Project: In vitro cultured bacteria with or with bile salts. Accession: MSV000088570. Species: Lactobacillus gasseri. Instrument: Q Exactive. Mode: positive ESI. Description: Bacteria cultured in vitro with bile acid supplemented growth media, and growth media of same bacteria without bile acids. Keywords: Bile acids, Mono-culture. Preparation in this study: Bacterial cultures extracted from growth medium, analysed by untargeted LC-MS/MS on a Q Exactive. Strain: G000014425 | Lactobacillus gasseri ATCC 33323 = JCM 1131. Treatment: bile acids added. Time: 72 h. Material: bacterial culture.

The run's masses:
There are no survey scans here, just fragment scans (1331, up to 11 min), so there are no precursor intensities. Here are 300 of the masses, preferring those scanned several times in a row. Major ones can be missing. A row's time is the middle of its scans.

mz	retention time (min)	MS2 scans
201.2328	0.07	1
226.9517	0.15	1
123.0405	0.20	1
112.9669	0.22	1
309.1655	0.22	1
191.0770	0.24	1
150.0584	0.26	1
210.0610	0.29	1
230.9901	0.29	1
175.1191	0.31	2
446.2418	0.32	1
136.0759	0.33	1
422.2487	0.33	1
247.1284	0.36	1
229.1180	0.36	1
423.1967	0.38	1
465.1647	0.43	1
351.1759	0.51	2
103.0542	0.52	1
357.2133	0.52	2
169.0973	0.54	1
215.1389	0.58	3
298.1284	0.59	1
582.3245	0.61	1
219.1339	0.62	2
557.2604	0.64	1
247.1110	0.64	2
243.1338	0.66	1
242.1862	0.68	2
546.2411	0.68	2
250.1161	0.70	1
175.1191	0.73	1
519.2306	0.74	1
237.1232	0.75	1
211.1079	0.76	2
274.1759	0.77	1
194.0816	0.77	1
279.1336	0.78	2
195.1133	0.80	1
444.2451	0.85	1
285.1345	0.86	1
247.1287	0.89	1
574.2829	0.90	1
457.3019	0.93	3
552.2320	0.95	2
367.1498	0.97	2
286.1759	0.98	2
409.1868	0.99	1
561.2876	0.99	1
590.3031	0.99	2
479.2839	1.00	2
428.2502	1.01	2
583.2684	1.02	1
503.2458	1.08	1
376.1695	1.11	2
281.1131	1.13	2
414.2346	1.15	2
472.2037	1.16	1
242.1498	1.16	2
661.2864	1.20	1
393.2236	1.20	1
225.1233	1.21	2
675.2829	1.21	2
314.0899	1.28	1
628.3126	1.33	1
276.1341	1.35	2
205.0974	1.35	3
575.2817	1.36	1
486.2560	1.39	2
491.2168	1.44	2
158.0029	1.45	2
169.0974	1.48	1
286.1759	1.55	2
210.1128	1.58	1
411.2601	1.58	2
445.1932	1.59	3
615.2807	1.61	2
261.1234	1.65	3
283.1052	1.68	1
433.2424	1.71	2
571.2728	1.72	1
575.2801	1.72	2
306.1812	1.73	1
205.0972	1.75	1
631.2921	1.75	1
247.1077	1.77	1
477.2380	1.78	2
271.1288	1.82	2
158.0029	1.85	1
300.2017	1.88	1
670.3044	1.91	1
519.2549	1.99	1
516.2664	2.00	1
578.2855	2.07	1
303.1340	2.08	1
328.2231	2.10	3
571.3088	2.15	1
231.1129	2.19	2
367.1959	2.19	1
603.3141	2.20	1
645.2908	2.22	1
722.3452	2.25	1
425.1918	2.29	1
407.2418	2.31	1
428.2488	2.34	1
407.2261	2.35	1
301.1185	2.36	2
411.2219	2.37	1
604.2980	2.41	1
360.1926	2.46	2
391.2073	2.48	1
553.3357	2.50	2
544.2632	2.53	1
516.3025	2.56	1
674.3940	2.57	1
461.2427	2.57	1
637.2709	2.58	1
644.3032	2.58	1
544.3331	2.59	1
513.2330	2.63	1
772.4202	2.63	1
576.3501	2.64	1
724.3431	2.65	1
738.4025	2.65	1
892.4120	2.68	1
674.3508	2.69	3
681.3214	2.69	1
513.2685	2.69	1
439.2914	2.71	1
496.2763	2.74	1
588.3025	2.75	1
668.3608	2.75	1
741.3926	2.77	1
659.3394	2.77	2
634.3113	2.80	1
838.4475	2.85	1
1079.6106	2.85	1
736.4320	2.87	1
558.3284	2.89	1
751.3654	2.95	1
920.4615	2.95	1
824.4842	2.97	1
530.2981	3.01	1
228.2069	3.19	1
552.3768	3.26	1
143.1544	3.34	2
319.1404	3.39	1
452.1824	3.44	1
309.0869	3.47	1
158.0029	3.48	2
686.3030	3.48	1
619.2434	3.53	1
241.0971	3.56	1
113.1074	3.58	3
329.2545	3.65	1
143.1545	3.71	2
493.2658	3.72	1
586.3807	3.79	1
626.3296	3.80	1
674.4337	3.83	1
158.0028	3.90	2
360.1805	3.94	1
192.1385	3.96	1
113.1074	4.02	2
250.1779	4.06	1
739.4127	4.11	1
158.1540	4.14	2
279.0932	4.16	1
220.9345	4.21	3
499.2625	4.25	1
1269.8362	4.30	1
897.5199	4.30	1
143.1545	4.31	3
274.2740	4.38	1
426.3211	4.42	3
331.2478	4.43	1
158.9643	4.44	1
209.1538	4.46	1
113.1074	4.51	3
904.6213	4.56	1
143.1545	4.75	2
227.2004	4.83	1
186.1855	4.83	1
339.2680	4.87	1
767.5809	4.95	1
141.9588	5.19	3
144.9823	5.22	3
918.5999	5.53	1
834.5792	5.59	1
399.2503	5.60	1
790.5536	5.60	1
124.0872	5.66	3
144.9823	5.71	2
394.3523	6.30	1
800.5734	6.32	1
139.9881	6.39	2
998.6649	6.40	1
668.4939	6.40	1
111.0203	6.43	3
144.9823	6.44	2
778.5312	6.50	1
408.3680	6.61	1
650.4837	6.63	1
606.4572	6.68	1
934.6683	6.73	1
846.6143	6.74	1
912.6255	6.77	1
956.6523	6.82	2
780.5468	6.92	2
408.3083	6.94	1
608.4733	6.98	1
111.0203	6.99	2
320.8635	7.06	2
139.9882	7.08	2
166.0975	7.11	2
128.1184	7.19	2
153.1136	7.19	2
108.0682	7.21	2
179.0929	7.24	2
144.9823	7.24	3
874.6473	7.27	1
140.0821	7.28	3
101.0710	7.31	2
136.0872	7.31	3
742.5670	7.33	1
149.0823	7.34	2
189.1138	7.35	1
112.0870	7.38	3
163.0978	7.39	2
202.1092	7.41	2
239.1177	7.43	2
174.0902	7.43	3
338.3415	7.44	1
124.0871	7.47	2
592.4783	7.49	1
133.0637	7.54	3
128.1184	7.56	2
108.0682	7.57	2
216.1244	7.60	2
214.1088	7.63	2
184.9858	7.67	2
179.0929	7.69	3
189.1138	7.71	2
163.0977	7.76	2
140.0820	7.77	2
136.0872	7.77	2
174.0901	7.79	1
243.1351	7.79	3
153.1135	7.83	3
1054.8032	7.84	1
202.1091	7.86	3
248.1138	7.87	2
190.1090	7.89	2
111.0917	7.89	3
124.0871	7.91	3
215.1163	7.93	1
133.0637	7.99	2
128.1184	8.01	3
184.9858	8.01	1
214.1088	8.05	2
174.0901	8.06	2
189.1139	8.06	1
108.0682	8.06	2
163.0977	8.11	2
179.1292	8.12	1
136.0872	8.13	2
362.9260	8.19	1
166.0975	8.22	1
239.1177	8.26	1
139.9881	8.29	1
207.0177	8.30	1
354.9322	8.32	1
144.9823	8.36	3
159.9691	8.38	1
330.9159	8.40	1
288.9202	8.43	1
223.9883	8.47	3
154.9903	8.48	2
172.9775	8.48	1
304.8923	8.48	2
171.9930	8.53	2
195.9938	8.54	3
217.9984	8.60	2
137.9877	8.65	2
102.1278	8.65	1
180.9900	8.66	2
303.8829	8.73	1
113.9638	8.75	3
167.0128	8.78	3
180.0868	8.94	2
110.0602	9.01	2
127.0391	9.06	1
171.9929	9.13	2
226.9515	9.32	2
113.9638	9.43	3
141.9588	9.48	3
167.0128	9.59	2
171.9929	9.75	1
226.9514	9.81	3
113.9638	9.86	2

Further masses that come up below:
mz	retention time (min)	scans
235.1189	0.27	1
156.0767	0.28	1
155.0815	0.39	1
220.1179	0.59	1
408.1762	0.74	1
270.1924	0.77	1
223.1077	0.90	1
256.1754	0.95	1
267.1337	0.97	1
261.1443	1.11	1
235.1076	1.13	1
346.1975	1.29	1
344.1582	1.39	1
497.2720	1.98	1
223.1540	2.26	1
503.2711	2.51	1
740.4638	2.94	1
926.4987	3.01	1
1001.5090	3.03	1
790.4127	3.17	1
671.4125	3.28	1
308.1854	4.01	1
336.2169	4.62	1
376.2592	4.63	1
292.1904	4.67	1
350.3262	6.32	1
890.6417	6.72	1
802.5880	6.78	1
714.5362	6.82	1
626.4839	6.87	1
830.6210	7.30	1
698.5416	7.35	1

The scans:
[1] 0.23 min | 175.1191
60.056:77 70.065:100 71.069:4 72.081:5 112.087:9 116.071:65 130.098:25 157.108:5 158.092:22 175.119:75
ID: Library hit: Arginine; C6H14N4O2; [M+H]+; N=C(N)NCCCC(N)C(=O)O.
Peaks:
  70.065: C4H8N+
  72.081: C4H10N+
  112.087: C5H10N3+
  116.071: C5H10NO2+ (piece *CCCC(N)C(=O)O)
  130.098: C5H12N3O+
  157.108: C6H13N4O+
  158.092: C6H12N3O2+
  175.119: C6H15N4O2+ (precursor)

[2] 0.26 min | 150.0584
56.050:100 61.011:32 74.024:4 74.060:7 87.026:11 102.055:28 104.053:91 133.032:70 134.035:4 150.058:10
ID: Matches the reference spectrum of Methionine. Formula C5H11NO2S, ion [M+H]+, structure CSCCC(N)C(=O)O.
Peaks:
  56.050: C3H6N+
  61.011: C2H5S+
  74.024: C2H4NO2+
  74.060: C3H8NO+
  87.026: C4H7S+
  102.055: C4H8NO2+
  104.053: C4H10NS+
  133.032: C5H9O2S+
  150.058: C5H12NO2S+ (precursor)

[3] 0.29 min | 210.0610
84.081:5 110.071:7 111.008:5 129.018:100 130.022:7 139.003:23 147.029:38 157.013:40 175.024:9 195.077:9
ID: Level 2: Citric acid | C6H8O7 | [M+NH4]+ | O=C(O)CC(O)(CC(=O)O)C(=O)O.
Peaks:
  111.008: C5H3O3+
  129.018: C5H5O4+
  147.029: C5H7O5+
  157.013: C6H5O5+
  175.024: C6H7O6+

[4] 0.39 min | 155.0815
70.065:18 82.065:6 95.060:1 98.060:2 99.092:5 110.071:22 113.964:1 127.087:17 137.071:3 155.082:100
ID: [M+H]+ of C7H10N2O2; probably Cyclo-prolylglycine, O=C1NCC(=O)N2CCCC12 or a near isomer.
Peaks:
  70.065: C4H8N+
  82.065: C5H8N+
  95.060: C5H7N2+
  98.060: C5H8NO+
  99.092: C5H11N2+
  127.087: C6H11N2O+
  137.071: C7H9N2O+
  155.082: C7H11N2O2+ (precursor)

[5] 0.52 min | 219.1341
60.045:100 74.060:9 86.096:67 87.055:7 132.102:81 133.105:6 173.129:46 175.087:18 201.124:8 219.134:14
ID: Serylleucine, C9H18N2O4, [M+H]+, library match (level 2). SMILES CC(C)CC(NC(=O)C(N)CO)C(=O)O Alternative with the same formula: Ser-Ile (CCC(C)C(NC(=O)C(N)CO)C(=O)O).
Peaks:
  60.045: C2H6NO+
  74.060: C3H8NO+
  86.096: C5H12N+
  87.055: C3H7N2O+
  132.102: C6H14NO2+
  173.129: C8H17N2O2+
  201.124: C9H17N2O3+
  219.134: C9H19N2O4+ (precursor)

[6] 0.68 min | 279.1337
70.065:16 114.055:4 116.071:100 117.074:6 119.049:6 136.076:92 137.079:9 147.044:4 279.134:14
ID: tyrosyl-proline, C14H18N2O4, [M+H]+, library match (level 2). SMILES NC(Cc1ccc(O)cc1)C(=O)N1CCCC1C(=O)O.
Peaks:
  70.065: C4H8N+ pyrrolinium (proline/pyrrolidine immonium)
  114.055: C5H8NO2+ (piece *N1CCCC1C(=O)O)
  116.071: C5H10NO2+ (piece *N1CCCC1C(=O)O)
  119.049: C8H7O+
  136.076: C8H10NO+ tyrosine immonium
  147.044: C9H7O2+
  279.134: C14H19N2O4+ (precursor)

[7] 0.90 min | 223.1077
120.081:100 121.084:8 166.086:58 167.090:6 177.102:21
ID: Neutral formula C11H14N2O3 ([M+H]+); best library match Glycyl-L-phenylalanine, SMILES NCC(=O)NC(Cc1ccccc1)C(=O)O.
Peaks:
  120.081: C8H10N+ phenylalanine immonium
  166.086: C9H12NO2+ (piece *NC(Cc1ccccc1)C(=O)O)
  177.102: C10H13N2O+

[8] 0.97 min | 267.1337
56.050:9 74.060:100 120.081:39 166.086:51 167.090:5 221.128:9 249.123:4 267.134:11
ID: [M+H]+ of H-Thr-Phe-OH (C13H18N2O4); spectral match. CC(O)C(N)C(=O)NC(Cc1ccccc1)C(=O)O.
Peaks:
  56.050: C3H6N+
  74.060: C3H8NO+
  120.081: C8H10N+ phenylalanine immonium
  166.086: C9H12NO2+ (piece *NC(Cc1ccccc1)C(=O)O)
  221.128: C12H17N2O2+
  249.123: C13H17N2O3+
  267.134: C13H19N2O4+ (precursor)

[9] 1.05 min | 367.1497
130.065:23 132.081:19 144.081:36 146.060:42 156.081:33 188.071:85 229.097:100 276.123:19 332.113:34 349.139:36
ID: [M+H]+ of C17H22N2O7. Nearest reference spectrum 1-beta-D-Glucopyranosyl-L-tryptophan, NC(Cc1cn(C2OC(CO)C(O)C(O)C2O)c2ccccc12)C(=O)O; the fit is partial, so an isomer is as likely.
Peaks:
  130.065: C9H8N+
  132.081: C9H10N+
  144.081: C10H10N+
  146.060: C9H8NO+
  156.081: C11H10N+
  188.071: C11H10NO2+
  229.097: C13H13N2O2+
  276.123: C15H18NO4+
  332.113: C17H18NO6+

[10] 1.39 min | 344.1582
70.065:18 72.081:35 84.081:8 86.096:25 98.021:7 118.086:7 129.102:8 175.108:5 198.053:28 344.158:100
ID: [M+Na]+ of C16H23N3O4; a weak lead is Val-Phe-Gly, CC(C)C(N)C(=O)NC(Cc1ccccc1)C(=O)NCC(=O)O or something close to it. Another ion of the same compound would help confirm this.
Peaks:
  70.065: C4H8N+
  72.081: C4H10N+
  84.081: C5H10N+
  86.096: C5H12N+
  98.021: C2H5NNaO2+
  118.086: C5H12NO2+
  129.102: C6H13N2O+
  175.108: C7H15N2O3+
  198.053: C10H9NNaO2+
  344.158: C16H23N3NaO4+ (precursor)

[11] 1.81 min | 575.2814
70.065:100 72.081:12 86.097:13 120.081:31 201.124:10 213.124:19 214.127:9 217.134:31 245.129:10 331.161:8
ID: [M+H]+ of C27H38N6O8; a weak lead is NC(=O)CCC(NC(=O)C1CCCN1C(=O)C1CCCN1C(=O)C(N)Cc1ccccc1)C(=O)NC(CO)C(=O)O or something close to it. A better scan would help confirm this.
Peaks:
  70.065: C4H8N+
  72.081: C4H10N+
  86.097: C5H12N+
  120.081: C8H10N+
  201.124: C9H17N2O3+
  213.124: C10H17N2O3+
  217.134: C13H17N2O+
  245.129: C14H17N2O2+
  331.161: C13H23N4O6+

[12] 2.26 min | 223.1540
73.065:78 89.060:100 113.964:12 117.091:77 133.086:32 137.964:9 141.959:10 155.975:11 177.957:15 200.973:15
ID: Likely 3,6,9,12-Tetraoxatetradecan-1-ol, CCOCCOCCOCCOCCO (C10H22O5, [M+H]+).
Candidates for C10H22O5 [M+H]+, with the chance of each:
  3,6,9,12-Tetraoxatetradecan-1-ol, CCOCCOCCOCCOCCO (0.77)
  something else (0.23)
Peaks:
  73.065: C4H9O+ (piece *CCOCC)
  89.060: C4H9O2+
  117.091: C6H13O2+ (piece *CCOCCOCC)
  133.086: C6H13O3+

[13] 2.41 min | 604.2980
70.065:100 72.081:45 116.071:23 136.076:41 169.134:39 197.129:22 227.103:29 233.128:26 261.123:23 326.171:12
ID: [M+H]+ of C29H41N5O9; probably beta-casochemotide-1, CC(C)C(NC(=O)C1CCCN1C(=O)C(N)Cc1ccc(O)cc1)C(=O)NC(CCC(=O)O)C(=O)N1CCCC1C(=O)O or a near isomer. Class: Polypeptides.
Peaks:
  70.065: C4H8N+
  72.081: C4H10N+
  116.071: C5H10NO2+
  136.076: C8H10NO+
  169.134: C9H17N2O+
  197.129: C10H17N2O2+
  227.103: C10H15N2O4+
  233.128: C13H17N2O2+
  261.123: C14H17N2O3+
  326.171: C15H24N3O5+

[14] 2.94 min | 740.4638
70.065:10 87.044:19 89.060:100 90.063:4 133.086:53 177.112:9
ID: Likely HO-PEG16-OH, OCCOCCOCCOCCOCCOCCOCCOCCOCCOCCOCCOCCOCCOCCOCCOCCO (C32H66O17, [M+NH4]+). Class: Organooxygen compounds.
Candidates for C32H66O17 [M+NH4]+, with the chance of each:
  HO-PEG16-OH, OCCOCCOCCOCCOCCOCCOCCOCCOCCOCCOCCOCCOCCOCCOCCOCCO (0.84)
  something else (0.16)
Peaks:
  87.044: C4H7O2+
  89.060: C4H9O2+ (piece *CCOCCO)
  133.086: C6H13O3+ (piece *CCOCCOCCO)
  177.112: C8H17O4+ (piece *CCOCCOCCOCCO)

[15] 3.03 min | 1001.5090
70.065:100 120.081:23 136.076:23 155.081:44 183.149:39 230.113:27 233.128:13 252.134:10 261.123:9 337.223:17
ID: [M+H]+ of C50H68N10O12; a weak lead is CCC(C)C(NC(=O)C1CCCN1C(=O)CNC(=O)C1CCCN1C(=O)C(Cc1ccccc1)NC(=O)C1CCCN1C(=O)C(N)Cc1ccc(O)cc1)C(=O)N1CCCC1C(=O)NC(CC(N)=O)C(=O)O or something close to it.
Candidates for C50H68N10O12 [M+H]+, with the chance of each:
  CCC(C)C(NC(=O)C1CCCN1C(=O)CNC(=O)C1CCCN1C(=O)C(Cc1ccccc1)NC(=O)C1CCCN1C(=O)C(N)Cc1ccc(O)cc1)C(=O)N1CCCC1C(=O)NC(CC(N)=O)C(=O)O (0.41)
  something else (0.59)
Peaks:
  70.065: C4H8N+
  120.081: C8H10N+
  136.076: C8H10NO+
  155.081: C7H11N2O2+
  183.149: C10H19N2O+
  230.113: C9H16N3O4+
  233.128: C13H17N2O2+
  252.134: C12H18N3O3+
  261.123: C14H17N2O3+

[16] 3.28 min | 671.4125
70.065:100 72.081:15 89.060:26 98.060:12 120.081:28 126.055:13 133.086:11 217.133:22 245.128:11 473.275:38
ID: [M+H]+ of C35H54N6O7; a weak lead is CC(C)CC(NC(=O)C(Cc1ccccc1)NC(=O)C1CCCN1C(=O)C1CCCN1C(=O)C(NC(=O)C(N)C(C)C)C(C)C)C(=O)O or something close to it.
Peaks:
  70.065: C4H8N+
  72.081: C4H10N+
  98.060: C5H8NO+
  120.081: C8H10N+
  126.055: C6H8NO2+
  217.133: C13H17N2O+
  245.128: C14H17N2O2+
  473.275: C25H37N4O5+

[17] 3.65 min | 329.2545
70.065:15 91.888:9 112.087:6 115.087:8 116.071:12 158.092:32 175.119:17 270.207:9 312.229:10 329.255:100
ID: Tentative: C10:0 N-Acyl Arginine (C16H32N4O3, [M+H]+), CCCCCCCCCC(=O)NC(CCCN=C(N)N)C(=O)O, or a close isomer.
Peaks:
  70.065: C4H8N+
  112.087: C5H10N3+
  115.087: C5H11N2O+
  116.071: C5H10NO2+
  158.092: C6H12N3O2+
  175.119: C6H15N4O2+
  270.207: C15H28NO3+
  312.229: C16H30N3O3+
  329.255: C16H33N4O3+ (precursor)

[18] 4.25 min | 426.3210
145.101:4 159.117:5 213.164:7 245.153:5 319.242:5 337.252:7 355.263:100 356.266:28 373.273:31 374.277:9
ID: Level 2: cholic acid | C24H40O5 | [M+NH4]+ | CC(CCC(=O)O)C1CCC2C3C(O)CC4CC(O)CCC4(C)C3CC(O)C12C A positional isomer or stereoisomer could give the same spectrum.
Peaks:
  145.101: C11H13+
  159.117: C12H15+
  213.164: C16H21+
  337.252: C24H33O+
  355.263: C24H35O2+
  373.273: C24H37O3+

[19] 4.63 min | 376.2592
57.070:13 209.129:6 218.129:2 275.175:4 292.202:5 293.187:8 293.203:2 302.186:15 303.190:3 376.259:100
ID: Likely CC(C)(C)C(=O)Nc1cc(NC(=O)C(C)(C)C)cc(NC(=O)C(C)(C)C)c1 (C21H33N3O3, [M+H]+).
Candidates for C21H33N3O3 [M+H]+, with the chance of each:
  CC(C)(C)C(=O)Nc1cc(NC(=O)C(C)(C)C)cc(NC(=O)C(C)(C)C)c1 (0.74)
  something else (0.26)
Peaks:
  57.070: C4H9+ (piece *C(C)(C)C)
  209.129: C11H17N2O2+
  218.129: C12H16N3O+
  275.175: C16H23N2O2+ (piece *c1cc(NC(=O)C(C)(C)C)cc(NC(=O)C(C)(C)C)c1)
  292.202: C16H26N3O2+ (piece *Nc1cc(NC(=O)C(C)(C)C)cc(NC(=O)C(C)(C)C)c1)
  293.187: C16H25N2O3+
  302.186: C17H24N3O2+
  376.259: C21H34N3O3+ (precursor)

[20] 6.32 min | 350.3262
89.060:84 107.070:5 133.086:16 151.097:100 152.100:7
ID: [M+NH4]+ of C19H40O4; a weak lead is 2-[2-(2-tridecoxyethoxy)ethoxy]ethanol, CCCCCCCCCCCCCOCCOCCOCCO or something close to it. Class: Organooxygen compounds.
Peaks:
  107.070: C4H11O3+
  151.097: C6H15O4+

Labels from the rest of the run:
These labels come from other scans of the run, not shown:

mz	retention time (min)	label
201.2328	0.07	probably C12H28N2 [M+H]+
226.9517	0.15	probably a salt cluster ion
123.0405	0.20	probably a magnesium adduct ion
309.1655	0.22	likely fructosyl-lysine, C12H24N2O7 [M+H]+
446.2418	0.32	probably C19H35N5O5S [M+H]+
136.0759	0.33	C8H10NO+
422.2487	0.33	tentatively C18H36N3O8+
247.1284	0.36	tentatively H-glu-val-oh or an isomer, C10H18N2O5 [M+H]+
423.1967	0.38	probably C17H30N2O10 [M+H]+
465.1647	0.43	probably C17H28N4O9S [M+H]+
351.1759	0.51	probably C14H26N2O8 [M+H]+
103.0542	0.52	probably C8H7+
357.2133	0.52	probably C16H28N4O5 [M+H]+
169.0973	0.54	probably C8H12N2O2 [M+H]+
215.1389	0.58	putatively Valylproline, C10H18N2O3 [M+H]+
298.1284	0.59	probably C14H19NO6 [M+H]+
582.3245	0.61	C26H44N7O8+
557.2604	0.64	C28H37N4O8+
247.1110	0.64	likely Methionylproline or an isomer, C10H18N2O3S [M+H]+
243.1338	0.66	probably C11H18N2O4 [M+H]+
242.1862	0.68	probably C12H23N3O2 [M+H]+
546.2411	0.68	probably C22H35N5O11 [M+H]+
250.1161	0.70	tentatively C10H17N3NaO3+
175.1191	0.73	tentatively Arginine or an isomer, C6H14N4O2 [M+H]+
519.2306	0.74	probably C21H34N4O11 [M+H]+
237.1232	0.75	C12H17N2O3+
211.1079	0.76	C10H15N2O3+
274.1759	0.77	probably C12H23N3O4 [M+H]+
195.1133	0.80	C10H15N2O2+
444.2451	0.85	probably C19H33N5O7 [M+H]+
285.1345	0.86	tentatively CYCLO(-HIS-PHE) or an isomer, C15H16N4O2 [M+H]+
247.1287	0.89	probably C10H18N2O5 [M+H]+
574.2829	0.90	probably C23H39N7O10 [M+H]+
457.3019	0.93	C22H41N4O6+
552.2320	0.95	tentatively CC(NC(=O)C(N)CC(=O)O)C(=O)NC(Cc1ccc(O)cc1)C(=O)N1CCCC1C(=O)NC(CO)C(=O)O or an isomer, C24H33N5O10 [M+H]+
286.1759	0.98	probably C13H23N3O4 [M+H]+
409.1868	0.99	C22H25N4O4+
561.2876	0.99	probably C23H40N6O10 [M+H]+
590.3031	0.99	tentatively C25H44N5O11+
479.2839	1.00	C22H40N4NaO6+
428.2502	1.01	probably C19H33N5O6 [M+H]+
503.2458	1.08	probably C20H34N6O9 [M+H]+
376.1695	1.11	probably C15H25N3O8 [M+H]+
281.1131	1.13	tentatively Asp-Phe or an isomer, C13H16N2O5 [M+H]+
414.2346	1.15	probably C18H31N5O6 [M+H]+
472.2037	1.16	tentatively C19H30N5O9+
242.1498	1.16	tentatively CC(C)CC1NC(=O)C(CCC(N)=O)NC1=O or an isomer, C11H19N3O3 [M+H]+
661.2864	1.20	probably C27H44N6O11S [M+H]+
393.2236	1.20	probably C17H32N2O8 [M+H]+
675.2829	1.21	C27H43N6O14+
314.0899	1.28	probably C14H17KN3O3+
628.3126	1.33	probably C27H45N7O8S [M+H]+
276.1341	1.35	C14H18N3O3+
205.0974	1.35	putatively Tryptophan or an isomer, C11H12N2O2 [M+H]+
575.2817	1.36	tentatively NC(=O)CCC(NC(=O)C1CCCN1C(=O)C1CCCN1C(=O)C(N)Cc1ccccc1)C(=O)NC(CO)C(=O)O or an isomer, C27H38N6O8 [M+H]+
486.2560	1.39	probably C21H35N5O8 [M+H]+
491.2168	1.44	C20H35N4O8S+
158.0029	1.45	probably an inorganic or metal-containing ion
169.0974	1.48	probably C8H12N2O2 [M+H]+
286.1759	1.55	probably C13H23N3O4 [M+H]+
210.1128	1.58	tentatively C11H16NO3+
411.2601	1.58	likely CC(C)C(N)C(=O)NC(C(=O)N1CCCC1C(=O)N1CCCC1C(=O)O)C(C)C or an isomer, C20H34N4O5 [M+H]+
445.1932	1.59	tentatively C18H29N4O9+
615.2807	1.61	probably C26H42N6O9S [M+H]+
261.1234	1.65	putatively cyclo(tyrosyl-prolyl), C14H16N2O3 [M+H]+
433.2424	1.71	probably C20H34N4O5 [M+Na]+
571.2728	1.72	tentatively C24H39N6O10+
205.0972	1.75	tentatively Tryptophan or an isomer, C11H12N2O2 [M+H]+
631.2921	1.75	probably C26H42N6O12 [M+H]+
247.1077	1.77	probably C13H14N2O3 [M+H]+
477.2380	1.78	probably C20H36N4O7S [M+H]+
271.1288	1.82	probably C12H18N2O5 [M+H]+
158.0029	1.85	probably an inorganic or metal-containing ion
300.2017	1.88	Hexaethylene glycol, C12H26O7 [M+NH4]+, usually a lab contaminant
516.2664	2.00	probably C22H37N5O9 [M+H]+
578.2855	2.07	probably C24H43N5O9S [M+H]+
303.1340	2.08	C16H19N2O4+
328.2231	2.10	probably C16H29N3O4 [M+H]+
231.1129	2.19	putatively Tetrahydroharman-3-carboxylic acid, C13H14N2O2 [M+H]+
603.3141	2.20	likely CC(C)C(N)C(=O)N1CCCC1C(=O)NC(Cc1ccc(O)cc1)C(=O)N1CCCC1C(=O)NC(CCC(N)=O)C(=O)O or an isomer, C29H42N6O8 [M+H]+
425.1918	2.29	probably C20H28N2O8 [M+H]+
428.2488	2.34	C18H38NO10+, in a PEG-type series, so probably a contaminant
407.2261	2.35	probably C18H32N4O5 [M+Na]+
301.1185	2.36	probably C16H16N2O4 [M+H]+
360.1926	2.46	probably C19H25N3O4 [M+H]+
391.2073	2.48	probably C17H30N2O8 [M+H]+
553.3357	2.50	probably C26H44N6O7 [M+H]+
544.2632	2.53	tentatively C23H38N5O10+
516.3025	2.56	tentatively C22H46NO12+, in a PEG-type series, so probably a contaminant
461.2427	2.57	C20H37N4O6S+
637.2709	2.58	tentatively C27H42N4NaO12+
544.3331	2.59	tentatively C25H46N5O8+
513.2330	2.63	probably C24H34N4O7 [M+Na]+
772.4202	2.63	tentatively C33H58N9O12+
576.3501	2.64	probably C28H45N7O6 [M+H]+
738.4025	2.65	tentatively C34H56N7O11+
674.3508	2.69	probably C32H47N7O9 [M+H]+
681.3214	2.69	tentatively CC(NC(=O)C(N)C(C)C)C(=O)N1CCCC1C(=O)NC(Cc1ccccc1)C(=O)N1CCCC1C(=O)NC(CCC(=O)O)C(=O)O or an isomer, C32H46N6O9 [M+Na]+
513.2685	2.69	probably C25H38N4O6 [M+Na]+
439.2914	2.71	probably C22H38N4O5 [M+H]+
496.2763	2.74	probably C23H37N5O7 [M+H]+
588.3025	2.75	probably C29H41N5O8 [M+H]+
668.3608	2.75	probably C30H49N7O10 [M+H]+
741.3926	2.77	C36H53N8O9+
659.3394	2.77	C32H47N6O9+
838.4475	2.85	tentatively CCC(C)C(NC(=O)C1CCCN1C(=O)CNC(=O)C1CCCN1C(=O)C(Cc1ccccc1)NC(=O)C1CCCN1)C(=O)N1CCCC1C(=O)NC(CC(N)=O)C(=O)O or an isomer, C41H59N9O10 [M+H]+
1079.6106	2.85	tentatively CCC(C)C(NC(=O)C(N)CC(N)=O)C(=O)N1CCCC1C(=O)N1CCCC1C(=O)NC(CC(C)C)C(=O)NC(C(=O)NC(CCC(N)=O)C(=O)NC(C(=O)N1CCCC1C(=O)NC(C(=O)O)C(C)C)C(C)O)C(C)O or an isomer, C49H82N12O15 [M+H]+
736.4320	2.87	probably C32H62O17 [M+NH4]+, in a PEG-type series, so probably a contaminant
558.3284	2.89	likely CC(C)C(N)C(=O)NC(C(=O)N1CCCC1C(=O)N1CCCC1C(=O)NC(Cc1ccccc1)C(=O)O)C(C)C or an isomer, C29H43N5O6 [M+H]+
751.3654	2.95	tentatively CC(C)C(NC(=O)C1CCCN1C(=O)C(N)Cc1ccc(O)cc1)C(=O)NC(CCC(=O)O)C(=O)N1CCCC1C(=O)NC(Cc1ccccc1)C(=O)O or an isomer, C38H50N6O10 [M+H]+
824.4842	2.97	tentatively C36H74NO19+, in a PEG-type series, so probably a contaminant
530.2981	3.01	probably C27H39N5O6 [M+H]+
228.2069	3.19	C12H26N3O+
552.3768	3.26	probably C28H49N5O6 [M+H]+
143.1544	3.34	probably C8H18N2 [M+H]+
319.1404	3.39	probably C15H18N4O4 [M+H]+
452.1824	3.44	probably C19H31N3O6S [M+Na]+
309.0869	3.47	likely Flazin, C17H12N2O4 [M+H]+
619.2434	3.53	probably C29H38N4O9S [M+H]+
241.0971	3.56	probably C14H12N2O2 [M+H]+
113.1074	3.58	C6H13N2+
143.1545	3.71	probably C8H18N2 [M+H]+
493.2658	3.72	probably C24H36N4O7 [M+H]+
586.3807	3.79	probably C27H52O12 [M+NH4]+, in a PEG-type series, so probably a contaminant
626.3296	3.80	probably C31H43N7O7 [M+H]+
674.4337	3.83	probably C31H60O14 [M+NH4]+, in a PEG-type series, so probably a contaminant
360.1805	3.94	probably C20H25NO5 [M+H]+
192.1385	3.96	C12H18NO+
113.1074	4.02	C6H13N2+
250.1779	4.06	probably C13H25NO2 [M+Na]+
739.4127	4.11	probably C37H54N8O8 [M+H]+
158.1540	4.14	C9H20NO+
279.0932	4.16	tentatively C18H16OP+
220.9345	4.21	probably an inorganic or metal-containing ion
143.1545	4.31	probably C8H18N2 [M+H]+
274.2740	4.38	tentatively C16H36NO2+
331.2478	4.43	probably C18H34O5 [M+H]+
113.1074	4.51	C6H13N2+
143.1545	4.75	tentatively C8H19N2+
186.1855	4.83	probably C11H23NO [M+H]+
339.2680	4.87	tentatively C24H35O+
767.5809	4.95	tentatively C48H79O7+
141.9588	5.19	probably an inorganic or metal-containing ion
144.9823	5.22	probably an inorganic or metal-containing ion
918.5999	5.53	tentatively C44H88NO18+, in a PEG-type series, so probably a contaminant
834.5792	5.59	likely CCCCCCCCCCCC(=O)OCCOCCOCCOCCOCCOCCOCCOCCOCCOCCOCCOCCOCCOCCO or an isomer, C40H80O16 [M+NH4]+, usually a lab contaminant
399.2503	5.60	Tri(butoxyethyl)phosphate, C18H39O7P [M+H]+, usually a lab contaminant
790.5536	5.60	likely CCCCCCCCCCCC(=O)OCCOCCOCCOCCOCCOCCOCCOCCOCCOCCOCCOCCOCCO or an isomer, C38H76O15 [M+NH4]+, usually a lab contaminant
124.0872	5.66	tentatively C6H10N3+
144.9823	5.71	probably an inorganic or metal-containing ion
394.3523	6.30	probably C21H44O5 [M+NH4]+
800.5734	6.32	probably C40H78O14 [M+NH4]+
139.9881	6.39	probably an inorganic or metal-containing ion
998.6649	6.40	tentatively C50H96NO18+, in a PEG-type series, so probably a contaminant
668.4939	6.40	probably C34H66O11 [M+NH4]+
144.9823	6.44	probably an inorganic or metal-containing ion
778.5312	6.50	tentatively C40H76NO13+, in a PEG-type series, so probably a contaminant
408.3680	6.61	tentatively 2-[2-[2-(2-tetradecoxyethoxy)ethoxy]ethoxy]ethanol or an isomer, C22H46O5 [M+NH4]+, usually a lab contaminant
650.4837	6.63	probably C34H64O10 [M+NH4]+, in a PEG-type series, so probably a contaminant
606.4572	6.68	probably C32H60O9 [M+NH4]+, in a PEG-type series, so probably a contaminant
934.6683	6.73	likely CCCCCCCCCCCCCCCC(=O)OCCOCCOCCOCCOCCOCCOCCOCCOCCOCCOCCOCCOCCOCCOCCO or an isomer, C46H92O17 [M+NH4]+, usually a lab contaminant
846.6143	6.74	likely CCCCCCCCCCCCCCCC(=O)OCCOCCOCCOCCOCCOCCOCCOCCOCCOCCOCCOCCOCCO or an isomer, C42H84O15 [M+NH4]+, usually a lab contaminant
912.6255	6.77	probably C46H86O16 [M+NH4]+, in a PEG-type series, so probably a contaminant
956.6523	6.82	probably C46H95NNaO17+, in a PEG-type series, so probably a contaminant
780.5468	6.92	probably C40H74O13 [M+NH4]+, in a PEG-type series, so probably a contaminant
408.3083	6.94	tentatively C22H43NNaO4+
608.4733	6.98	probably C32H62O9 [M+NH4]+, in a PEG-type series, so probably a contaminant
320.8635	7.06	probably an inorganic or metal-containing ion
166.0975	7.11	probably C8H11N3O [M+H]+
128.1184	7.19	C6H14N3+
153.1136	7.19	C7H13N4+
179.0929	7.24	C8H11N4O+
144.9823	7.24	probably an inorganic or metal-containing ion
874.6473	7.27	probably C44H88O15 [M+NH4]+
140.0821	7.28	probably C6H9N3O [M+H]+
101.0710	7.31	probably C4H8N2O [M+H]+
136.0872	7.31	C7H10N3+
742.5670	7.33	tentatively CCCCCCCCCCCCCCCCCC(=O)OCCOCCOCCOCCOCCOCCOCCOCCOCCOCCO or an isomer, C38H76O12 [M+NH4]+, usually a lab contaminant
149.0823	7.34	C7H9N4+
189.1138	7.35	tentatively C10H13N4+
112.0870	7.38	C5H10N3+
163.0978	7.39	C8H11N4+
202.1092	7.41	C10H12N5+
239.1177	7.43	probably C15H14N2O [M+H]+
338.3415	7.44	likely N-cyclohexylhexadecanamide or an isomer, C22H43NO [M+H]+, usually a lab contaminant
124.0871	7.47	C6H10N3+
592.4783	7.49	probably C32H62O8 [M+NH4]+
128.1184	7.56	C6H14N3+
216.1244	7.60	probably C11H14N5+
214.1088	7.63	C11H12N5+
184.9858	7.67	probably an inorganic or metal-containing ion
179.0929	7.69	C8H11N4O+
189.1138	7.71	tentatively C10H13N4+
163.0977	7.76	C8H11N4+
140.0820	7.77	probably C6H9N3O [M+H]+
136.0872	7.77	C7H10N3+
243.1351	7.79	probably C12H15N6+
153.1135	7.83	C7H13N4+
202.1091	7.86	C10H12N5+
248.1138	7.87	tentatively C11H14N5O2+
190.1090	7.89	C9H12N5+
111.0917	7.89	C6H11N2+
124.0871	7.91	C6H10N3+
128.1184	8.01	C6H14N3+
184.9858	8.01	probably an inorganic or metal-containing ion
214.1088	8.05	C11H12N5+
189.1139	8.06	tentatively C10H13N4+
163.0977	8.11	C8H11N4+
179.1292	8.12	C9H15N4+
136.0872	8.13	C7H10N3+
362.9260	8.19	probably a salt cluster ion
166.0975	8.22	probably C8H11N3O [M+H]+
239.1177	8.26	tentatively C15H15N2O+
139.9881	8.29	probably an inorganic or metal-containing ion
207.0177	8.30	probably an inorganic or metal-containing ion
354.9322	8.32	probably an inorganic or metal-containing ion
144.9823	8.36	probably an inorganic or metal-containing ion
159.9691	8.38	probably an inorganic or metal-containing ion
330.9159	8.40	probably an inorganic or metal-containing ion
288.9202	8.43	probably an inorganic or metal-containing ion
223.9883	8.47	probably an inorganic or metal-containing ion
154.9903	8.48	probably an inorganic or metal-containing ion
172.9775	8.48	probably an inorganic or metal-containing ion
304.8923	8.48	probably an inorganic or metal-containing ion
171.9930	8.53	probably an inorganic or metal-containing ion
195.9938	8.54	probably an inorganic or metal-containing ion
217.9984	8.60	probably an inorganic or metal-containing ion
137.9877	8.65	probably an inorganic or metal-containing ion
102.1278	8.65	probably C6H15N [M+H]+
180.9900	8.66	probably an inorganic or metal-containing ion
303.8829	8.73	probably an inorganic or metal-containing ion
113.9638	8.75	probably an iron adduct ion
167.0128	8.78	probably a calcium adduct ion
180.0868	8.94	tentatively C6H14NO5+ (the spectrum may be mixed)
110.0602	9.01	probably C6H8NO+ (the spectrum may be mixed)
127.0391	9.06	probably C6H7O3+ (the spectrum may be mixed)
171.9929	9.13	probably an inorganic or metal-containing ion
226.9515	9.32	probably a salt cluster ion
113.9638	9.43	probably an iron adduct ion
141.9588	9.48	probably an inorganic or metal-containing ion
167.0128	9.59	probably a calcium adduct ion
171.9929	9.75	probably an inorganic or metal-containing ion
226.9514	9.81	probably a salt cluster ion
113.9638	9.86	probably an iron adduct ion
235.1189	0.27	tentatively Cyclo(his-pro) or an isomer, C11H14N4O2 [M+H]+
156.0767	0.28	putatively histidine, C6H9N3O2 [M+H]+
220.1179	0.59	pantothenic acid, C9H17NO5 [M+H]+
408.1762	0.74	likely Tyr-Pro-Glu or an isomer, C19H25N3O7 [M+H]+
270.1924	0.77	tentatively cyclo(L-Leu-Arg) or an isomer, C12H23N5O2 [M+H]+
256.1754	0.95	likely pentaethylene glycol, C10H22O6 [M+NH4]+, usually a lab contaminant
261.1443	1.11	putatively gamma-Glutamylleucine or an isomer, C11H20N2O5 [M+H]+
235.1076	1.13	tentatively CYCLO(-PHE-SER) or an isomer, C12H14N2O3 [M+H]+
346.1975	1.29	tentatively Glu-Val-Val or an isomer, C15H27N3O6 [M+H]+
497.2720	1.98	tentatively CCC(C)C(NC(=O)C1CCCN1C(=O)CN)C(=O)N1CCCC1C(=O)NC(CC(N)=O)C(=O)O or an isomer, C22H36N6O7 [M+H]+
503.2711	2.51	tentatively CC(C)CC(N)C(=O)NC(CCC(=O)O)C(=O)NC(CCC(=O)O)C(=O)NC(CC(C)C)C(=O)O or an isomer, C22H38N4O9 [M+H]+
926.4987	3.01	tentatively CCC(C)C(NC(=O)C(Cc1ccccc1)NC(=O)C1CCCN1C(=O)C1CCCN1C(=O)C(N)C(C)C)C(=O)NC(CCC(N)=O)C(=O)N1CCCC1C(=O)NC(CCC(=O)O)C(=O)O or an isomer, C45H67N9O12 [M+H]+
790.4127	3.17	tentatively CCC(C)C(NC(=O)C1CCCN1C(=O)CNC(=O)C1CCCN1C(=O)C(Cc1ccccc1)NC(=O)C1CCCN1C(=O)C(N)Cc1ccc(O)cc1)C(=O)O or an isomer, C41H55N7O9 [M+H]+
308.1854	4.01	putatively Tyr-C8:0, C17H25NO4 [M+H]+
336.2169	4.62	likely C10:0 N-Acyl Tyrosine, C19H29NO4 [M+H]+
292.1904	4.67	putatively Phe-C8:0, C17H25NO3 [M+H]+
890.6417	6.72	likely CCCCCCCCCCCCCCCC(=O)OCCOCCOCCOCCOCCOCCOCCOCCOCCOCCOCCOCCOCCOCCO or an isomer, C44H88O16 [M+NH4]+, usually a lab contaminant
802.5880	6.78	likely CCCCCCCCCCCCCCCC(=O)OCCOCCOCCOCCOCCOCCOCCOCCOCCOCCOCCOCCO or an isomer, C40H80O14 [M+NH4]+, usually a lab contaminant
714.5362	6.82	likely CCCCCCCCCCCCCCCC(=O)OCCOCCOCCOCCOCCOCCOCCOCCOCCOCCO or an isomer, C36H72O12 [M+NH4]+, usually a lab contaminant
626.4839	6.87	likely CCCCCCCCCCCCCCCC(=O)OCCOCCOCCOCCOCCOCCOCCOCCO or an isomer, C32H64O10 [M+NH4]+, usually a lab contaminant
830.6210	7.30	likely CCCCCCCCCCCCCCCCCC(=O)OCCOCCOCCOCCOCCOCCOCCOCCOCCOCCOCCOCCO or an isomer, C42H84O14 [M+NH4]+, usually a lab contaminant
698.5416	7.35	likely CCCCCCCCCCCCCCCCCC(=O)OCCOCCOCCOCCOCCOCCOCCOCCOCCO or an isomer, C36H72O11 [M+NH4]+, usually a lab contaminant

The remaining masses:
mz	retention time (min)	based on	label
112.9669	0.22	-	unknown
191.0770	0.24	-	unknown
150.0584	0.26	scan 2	putatively Methionine, C5H11NO2S [M+H]+
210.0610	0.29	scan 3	putatively Citric acid, C6H8O7 [M+NH4]+
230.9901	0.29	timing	probably [M+K]+ of the molecule that gives 210.0610 (putatively Citric acid)
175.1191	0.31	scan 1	putatively Arginine, C6H14N4O2 [M+H]+
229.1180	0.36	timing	probably [M+H-H2O]+ of the molecule that gives 247.1284 (tentatively H-glu-val-oh or an isomer)
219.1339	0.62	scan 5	putatively Serylleucine or an isomer, C9H18N2O4 [M+H]+
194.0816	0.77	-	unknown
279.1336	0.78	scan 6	putatively tyrosyl-proline, C14H18N2O4 [M+H]+
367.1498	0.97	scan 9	tentatively 1-beta-D-Glucopyranosyl-L-tryptophan or an isomer, C17H22N2O7 [M+H]+
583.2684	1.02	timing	probably [M+Na]+ of the molecule that gives 561.2876 (C23H40N6O10)
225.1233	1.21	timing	probably [M+H-NH3]+ of the molecule that gives 242.1498 (tentatively CC(C)CC1NC(=O)C(CCC(N)=O)NC1=O or an isomer)
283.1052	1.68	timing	probably [M+Na]+ of the molecule that gives 261.1234 (putatively cyclo(tyrosyl-prolyl))
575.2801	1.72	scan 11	tentatively NC(=O)CCC(NC(=O)C1CCCN1C(=O)C1CCCN1C(=O)C(N)Cc1ccccc1)C(=O)NC(CO)C(=O)O or an isomer, C27H38N6O8 [M+H]+
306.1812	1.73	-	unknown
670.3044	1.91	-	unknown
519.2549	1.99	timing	probably [M+Na]+ of the molecule that gives 497.2720 (C22H36N6O7)
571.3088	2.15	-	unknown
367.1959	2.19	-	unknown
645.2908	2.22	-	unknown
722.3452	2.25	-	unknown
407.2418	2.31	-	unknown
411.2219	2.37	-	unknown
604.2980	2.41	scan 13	likely beta-casochemotide-1 or an isomer, C29H41N5O9 [M+H]+
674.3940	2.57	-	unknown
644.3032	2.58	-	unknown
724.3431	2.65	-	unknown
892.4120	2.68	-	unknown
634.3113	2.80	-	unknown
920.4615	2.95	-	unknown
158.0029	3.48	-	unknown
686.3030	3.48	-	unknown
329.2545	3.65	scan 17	tentatively C10:0 N-Acyl Arginine or an isomer, C16H32N4O3 [M+H]+
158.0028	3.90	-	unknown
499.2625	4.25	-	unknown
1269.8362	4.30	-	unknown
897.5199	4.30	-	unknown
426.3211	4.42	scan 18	putatively cholic acid, C24H40O5 [M+NH4]+
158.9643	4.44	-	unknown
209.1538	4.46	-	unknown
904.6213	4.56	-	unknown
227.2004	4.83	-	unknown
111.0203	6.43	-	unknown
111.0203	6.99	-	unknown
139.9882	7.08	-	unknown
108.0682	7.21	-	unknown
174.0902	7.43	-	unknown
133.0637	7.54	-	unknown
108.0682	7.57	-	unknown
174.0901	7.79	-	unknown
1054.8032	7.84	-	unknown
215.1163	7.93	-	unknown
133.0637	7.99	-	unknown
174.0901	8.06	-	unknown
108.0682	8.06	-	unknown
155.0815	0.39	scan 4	likely Cyclo-prolylglycine or an isomer, C7H10N2O2 [M+H]+
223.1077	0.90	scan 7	putatively Glycyl-L-phenylalanine, C11H14N2O3 [M+H]+
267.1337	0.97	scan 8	putatively H-Thr-Phe-OH, C13H18N2O4 [M+H]+
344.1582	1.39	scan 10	tentatively Val-Phe-Gly or an isomer, C16H23N3O4 [M+Na]+
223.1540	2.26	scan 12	likely 3,6,9,12-Tetraoxatetradecan-1-ol, C10H22O5 [M+H]+, usually a lab contaminant
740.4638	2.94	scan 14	likely HO-PEG16-OH, C32H66O17 [M+NH4]+, usually a lab contaminant
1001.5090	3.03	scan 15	tentatively CCC(C)C(NC(=O)C1CCCN1C(=O)CNC(=O)C1CCCN1C(=O)C(Cc1ccccc1)NC(=O)C1CCCN1C(=O)C(N)Cc1ccc(O)cc1)C(=O)N1CCCC1C(=O)NC(CC(N)=O)C(=O)O or an isomer, C50H68N10O12 [M+H]+
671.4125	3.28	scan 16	tentatively CC(C)CC(NC(=O)C(Cc1ccccc1)NC(=O)C1CCCN1C(=O)C1CCCN1C(=O)C(NC(=O)C(N)C(C)C)C(C)C)C(=O)O or an isomer, C35H54N6O7 [M+H]+
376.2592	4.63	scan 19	likely CC(C)(C)C(=O)Nc1cc(NC(=O)C(C)(C)C)cc(NC(=O)C(C)(C)C)c1, C21H33N3O3 [M+H]+, usually a lab contaminant
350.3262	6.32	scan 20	tentatively 2-[2-(2-tridecoxyethoxy)ethoxy]ethanol or an isomer, C19H40O4 [M+NH4]+, usually a lab contaminant

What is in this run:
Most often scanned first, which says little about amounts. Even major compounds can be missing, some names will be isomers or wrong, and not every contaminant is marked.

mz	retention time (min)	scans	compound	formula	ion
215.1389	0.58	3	putatively Valylproline	C10H18N2O3	[M+H]+
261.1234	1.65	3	putatively cyclo(tyrosyl-prolyl)	C14H16N2O3	[M+H]+
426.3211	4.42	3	putatively cholic acid	C24H40O5	[M+NH4]+
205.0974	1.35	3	putatively Tryptophan or an isomer	C11H12N2O2	[M+H]+
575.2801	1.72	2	tentatively NC(=O)CCC(NC(=O)C1CCCN1C(=O)C1CCCN1C(=O)C(N)Cc1ccccc1)C(=O)NC(CO)C(=O)O or an isomer	C27H38N6O8	[M+H]+
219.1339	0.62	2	putatively Serylleucine or an isomer	C9H18N2O4	[M+H]+
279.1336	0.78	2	putatively tyrosyl-proline	C14H18N2O4	[M+H]+
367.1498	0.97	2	tentatively 1-beta-D-Glucopyranosyl-L-tryptophan or an isomer	C17H22N2O7	[M+H]+
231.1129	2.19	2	putatively Tetrahydroharman-3-carboxylic acid	C13H14N2O2	[M+H]+
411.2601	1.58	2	likely CC(C)C(N)C(=O)NC(C(=O)N1CCCC1C(=O)N1CCCC1C(=O)O)C(C)C or an isomer	C20H34N4O5	[M+H]+
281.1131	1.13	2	tentatively Asp-Phe or an isomer	C13H16N2O5	[M+H]+
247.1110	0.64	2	likely Methionylproline or an isomer	C10H18N2O3S	[M+H]+
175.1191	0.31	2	putatively Arginine	C6H14N4O2	[M+H]+
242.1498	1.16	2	tentatively CC(C)CC1NC(=O)C(CCC(N)=O)NC1=O or an isomer	C11H19N3O3	[M+H]+
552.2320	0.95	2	tentatively CC(NC(=O)C(N)CC(=O)O)C(=O)NC(Cc1ccc(O)cc1)C(=O)N1CCCC1C(=O)NC(CO)C(=O)O or an isomer	C24H33N5O10	[M+H]+
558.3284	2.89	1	likely CC(C)C(N)C(=O)NC(C(=O)N1CCCC1C(=O)N1CCCC1C(=O)NC(Cc1ccccc1)C(=O)O)C(C)C or an isomer	C29H43N5O6	[M+H]+
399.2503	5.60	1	Tri(butoxyethyl)phosphate, usually a lab contaminant	C18H39O7P	[M+H]+
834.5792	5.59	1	likely CCCCCCCCCCCC(=O)OCCOCCOCCOCCOCCOCCOCCOCCOCCOCCOCCOCCOCCOCCO or an isomer, usually a lab contaminant	C40H80O16	[M+NH4]+
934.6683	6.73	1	likely CCCCCCCCCCCCCCCC(=O)OCCOCCOCCOCCOCCOCCOCCOCCOCCOCCOCCOCCOCCOCCOCCO or an isomer, usually a lab contaminant	C46H92O17	[M+NH4]+
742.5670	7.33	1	tentatively CCCCCCCCCCCCCCCCCC(=O)OCCOCCOCCOCCOCCOCCOCCOCCOCCOCCO or an isomer, usually a lab contaminant	C38H76O12	[M+NH4]+
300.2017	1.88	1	Hexaethylene glycol, usually a lab contaminant	C12H26O7	[M+NH4]+
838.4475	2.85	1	tentatively CCC(C)C(NC(=O)C1CCCN1C(=O)CNC(=O)C1CCCN1C(=O)C(Cc1ccccc1)NC(=O)C1CCCN1)C(=O)N1CCCC1C(=O)NC(CC(N)=O)C(=O)O or an isomer	C41H59N9O10	[M+H]+
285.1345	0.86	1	tentatively CYCLO(-HIS-PHE) or an isomer	C15H16N4O2	[M+H]+
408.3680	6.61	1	tentatively 2-[2-[2-(2-tetradecoxyethoxy)ethoxy]ethoxy]ethanol or an isomer, usually a lab contaminant	C22H46O5	[M+NH4]+
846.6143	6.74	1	likely CCCCCCCCCCCCCCCC(=O)OCCOCCOCCOCCOCCOCCOCCOCCOCCOCCOCCOCCOCCO or an isomer, usually a lab contaminant	C42H84O15	[M+NH4]+
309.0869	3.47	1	likely Flazin	C17H12N2O4	[M+H]+
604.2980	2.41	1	likely beta-casochemotide-1 or an isomer	C29H41N5O9	[M+H]+
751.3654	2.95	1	tentatively CC(C)C(NC(=O)C1CCCN1C(=O)C(N)Cc1ccc(O)cc1)C(=O)NC(CCC(=O)O)C(=O)N1CCCC1C(=O)NC(Cc1ccccc1)C(=O)O or an isomer	C38H50N6O10	[M+H]+
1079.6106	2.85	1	tentatively CCC(C)C(NC(=O)C(N)CC(N)=O)C(=O)N1CCCC1C(=O)N1CCCC1C(=O)NC(CC(C)C)C(=O)NC(C(=O)NC(CCC(N)=O)C(=O)NC(C(=O)N1CCCC1C(=O)NC(C(=O)O)C(C)C)C(C)O)C(C)O or an isomer	C49H82N12O15	[M+H]+
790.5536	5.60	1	likely CCCCCCCCCCCC(=O)OCCOCCOCCOCCOCCOCCOCCOCCOCCOCCOCCOCCOCCO or an isomer, usually a lab contaminant	C38H76O15	[M+NH4]+
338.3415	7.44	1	likely N-cyclohexylhexadecanamide or an isomer, usually a lab contaminant	C22H43NO	[M+H]+
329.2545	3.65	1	tentatively C10:0 N-Acyl Arginine or an isomer	C16H32N4O3	[M+H]+
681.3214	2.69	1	tentatively CC(NC(=O)C(N)C(C)C)C(=O)N1CCCC1C(=O)NC(Cc1ccccc1)C(=O)N1CCCC1C(=O)NC(CCC(=O)O)C(=O)O or an isomer	C32H46N6O9	[M+Na]+
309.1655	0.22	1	likely fructosyl-lysine	C12H24N2O7	[M+H]+
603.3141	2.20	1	likely CC(C)C(N)C(=O)N1CCCC1C(=O)NC(Cc1ccc(O)cc1)C(=O)N1CCCC1C(=O)NC(CCC(N)=O)C(=O)O or an isomer	C29H42N6O8	[M+H]+
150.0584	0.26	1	putatively Methionine	C5H11NO2S	[M+H]+
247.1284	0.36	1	tentatively H-glu-val-oh or an isomer	C10H18N2O5	[M+H]+
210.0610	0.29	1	putatively Citric acid	C6H8O7	[M+NH4]+
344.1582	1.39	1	tentatively Val-Phe-Gly or an isomer	C16H23N3O4	[M+Na]+
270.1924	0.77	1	tentatively cyclo(L-Leu-Arg) or an isomer	C12H23N5O2	[M+H]+
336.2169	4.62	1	likely C10:0 N-Acyl Tyrosine	C19H29NO4	[M+H]+
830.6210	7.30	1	likely CCCCCCCCCCCCCCCCCC(=O)OCCOCCOCCOCCOCCOCCOCCOCCOCCOCCOCCOCCO or an isomer, usually a lab contaminant	C42H84O14	[M+NH4]+
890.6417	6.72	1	likely CCCCCCCCCCCCCCCC(=O)OCCOCCOCCOCCOCCOCCOCCOCCOCCOCCOCCOCCOCCOCCO or an isomer, usually a lab contaminant	C44H88O16	[M+NH4]+
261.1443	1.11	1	putatively gamma-Glutamylleucine or an isomer	C11H20N2O5	[M+H]+
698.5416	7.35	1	likely CCCCCCCCCCCCCCCCCC(=O)OCCOCCOCCOCCOCCOCCOCCOCCOCCO or an isomer, usually a lab contaminant	C36H72O11	[M+NH4]+
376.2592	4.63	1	likely CC(C)(C)C(=O)Nc1cc(NC(=O)C(C)(C)C)cc(NC(=O)C(C)(C)C)c1, usually a lab contaminant	C21H33N3O3	[M+H]+
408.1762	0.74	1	likely Tyr-Pro-Glu or an isomer	C19H25N3O7	[M+H]+
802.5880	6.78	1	likely CCCCCCCCCCCCCCCC(=O)OCCOCCOCCOCCOCCOCCOCCOCCOCCOCCOCCOCCO or an isomer, usually a lab contaminant	C40H80O14	[M+NH4]+
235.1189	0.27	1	tentatively Cyclo(his-pro) or an isomer	C11H14N4O2	[M+H]+
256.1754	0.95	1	likely pentaethylene glycol, usually a lab contaminant	C10H22O6	[M+NH4]+
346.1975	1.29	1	tentatively Glu-Val-Val or an isomer	C15H27N3O6	[M+H]+
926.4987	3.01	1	tentatively CCC(C)C(NC(=O)C(Cc1ccccc1)NC(=O)C1CCCN1C(=O)C1CCCN1C(=O)C(N)C(C)C)C(=O)NC(CCC(N)=O)C(=O)N1CCCC1C(=O)NC(CCC(=O)O)C(=O)O or an isomer	C45H67N9O12	[M+H]+
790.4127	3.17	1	tentatively CCC(C)C(NC(=O)C1CCCN1C(=O)CNC(=O)C1CCCN1C(=O)C(Cc1ccccc1)NC(=O)C1CCCN1C(=O)C(N)Cc1ccc(O)cc1)C(=O)O or an isomer	C41H55N7O9	[M+H]+
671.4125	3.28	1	tentatively CC(C)CC(NC(=O)C(Cc1ccccc1)NC(=O)C1CCCN1C(=O)C1CCCN1C(=O)C(NC(=O)C(N)C(C)C)C(C)C)C(=O)O or an isomer	C35H54N6O7	[M+H]+
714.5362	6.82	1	likely CCCCCCCCCCCCCCCC(=O)OCCOCCOCCOCCOCCOCCOCCOCCOCCOCCO or an isomer, usually a lab contaminant	C36H72O12	[M+NH4]+
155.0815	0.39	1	likely Cyclo-prolylglycine or an isomer	C7H10N2O2	[M+H]+
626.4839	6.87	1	likely CCCCCCCCCCCCCCCC(=O)OCCOCCOCCOCCOCCOCCOCCOCCO or an isomer, usually a lab contaminant	C32H64O10	[M+NH4]+
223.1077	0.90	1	putatively Glycyl-L-phenylalanine	C11H14N2O3	[M+H]+
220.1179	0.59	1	pantothenic acid	C9H17NO5	[M+H]+
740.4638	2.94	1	likely HO-PEG16-OH, usually a lab contaminant	C32H66O17	[M+NH4]+
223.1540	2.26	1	likely 3,6,9,12-Tetraoxatetradecan-1-ol, usually a lab contaminant	C10H22O5	[M+H]+
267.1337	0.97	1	putatively H-Thr-Phe-OH	C13H18N2O4	[M+H]+
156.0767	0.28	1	putatively histidine	C6H9N3O2	[M+H]+
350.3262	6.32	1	tentatively 2-[2-(2-tridecoxyethoxy)ethoxy]ethanol or an isomer, usually a lab contaminant	C19H40O4	[M+NH4]+
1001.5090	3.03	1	tentatively CCC(C)C(NC(=O)C1CCCN1C(=O)CNC(=O)C1CCCN1C(=O)C(Cc1ccccc1)NC(=O)C1CCCN1C(=O)C(N)Cc1ccc(O)cc1)C(=O)N1CCCC1C(=O)NC(CC(N)=O)C(=O)O or an isomer	C50H68N10O12	[M+H]+
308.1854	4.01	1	putatively Tyr-C8:0	C17H25NO4	[M+H]+
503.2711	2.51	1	tentatively CC(C)CC(N)C(=O)NC(CCC(=O)O)C(=O)NC(CCC(=O)O)C(=O)NC(CC(C)C)C(=O)O or an isomer	C22H38N4O9	[M+H]+
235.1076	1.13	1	tentatively CYCLO(-PHE-SER) or an isomer	C12H14N2O3	[M+H]+
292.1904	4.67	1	putatively Phe-C8:0	C17H25NO3	[M+H]+
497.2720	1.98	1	tentatively CCC(C)C(NC(=O)C1CCCN1C(=O)CN)C(=O)N1CCCC1C(=O)NC(CC(N)=O)C(=O)O or an isomer	C22H36N6O7	[M+H]+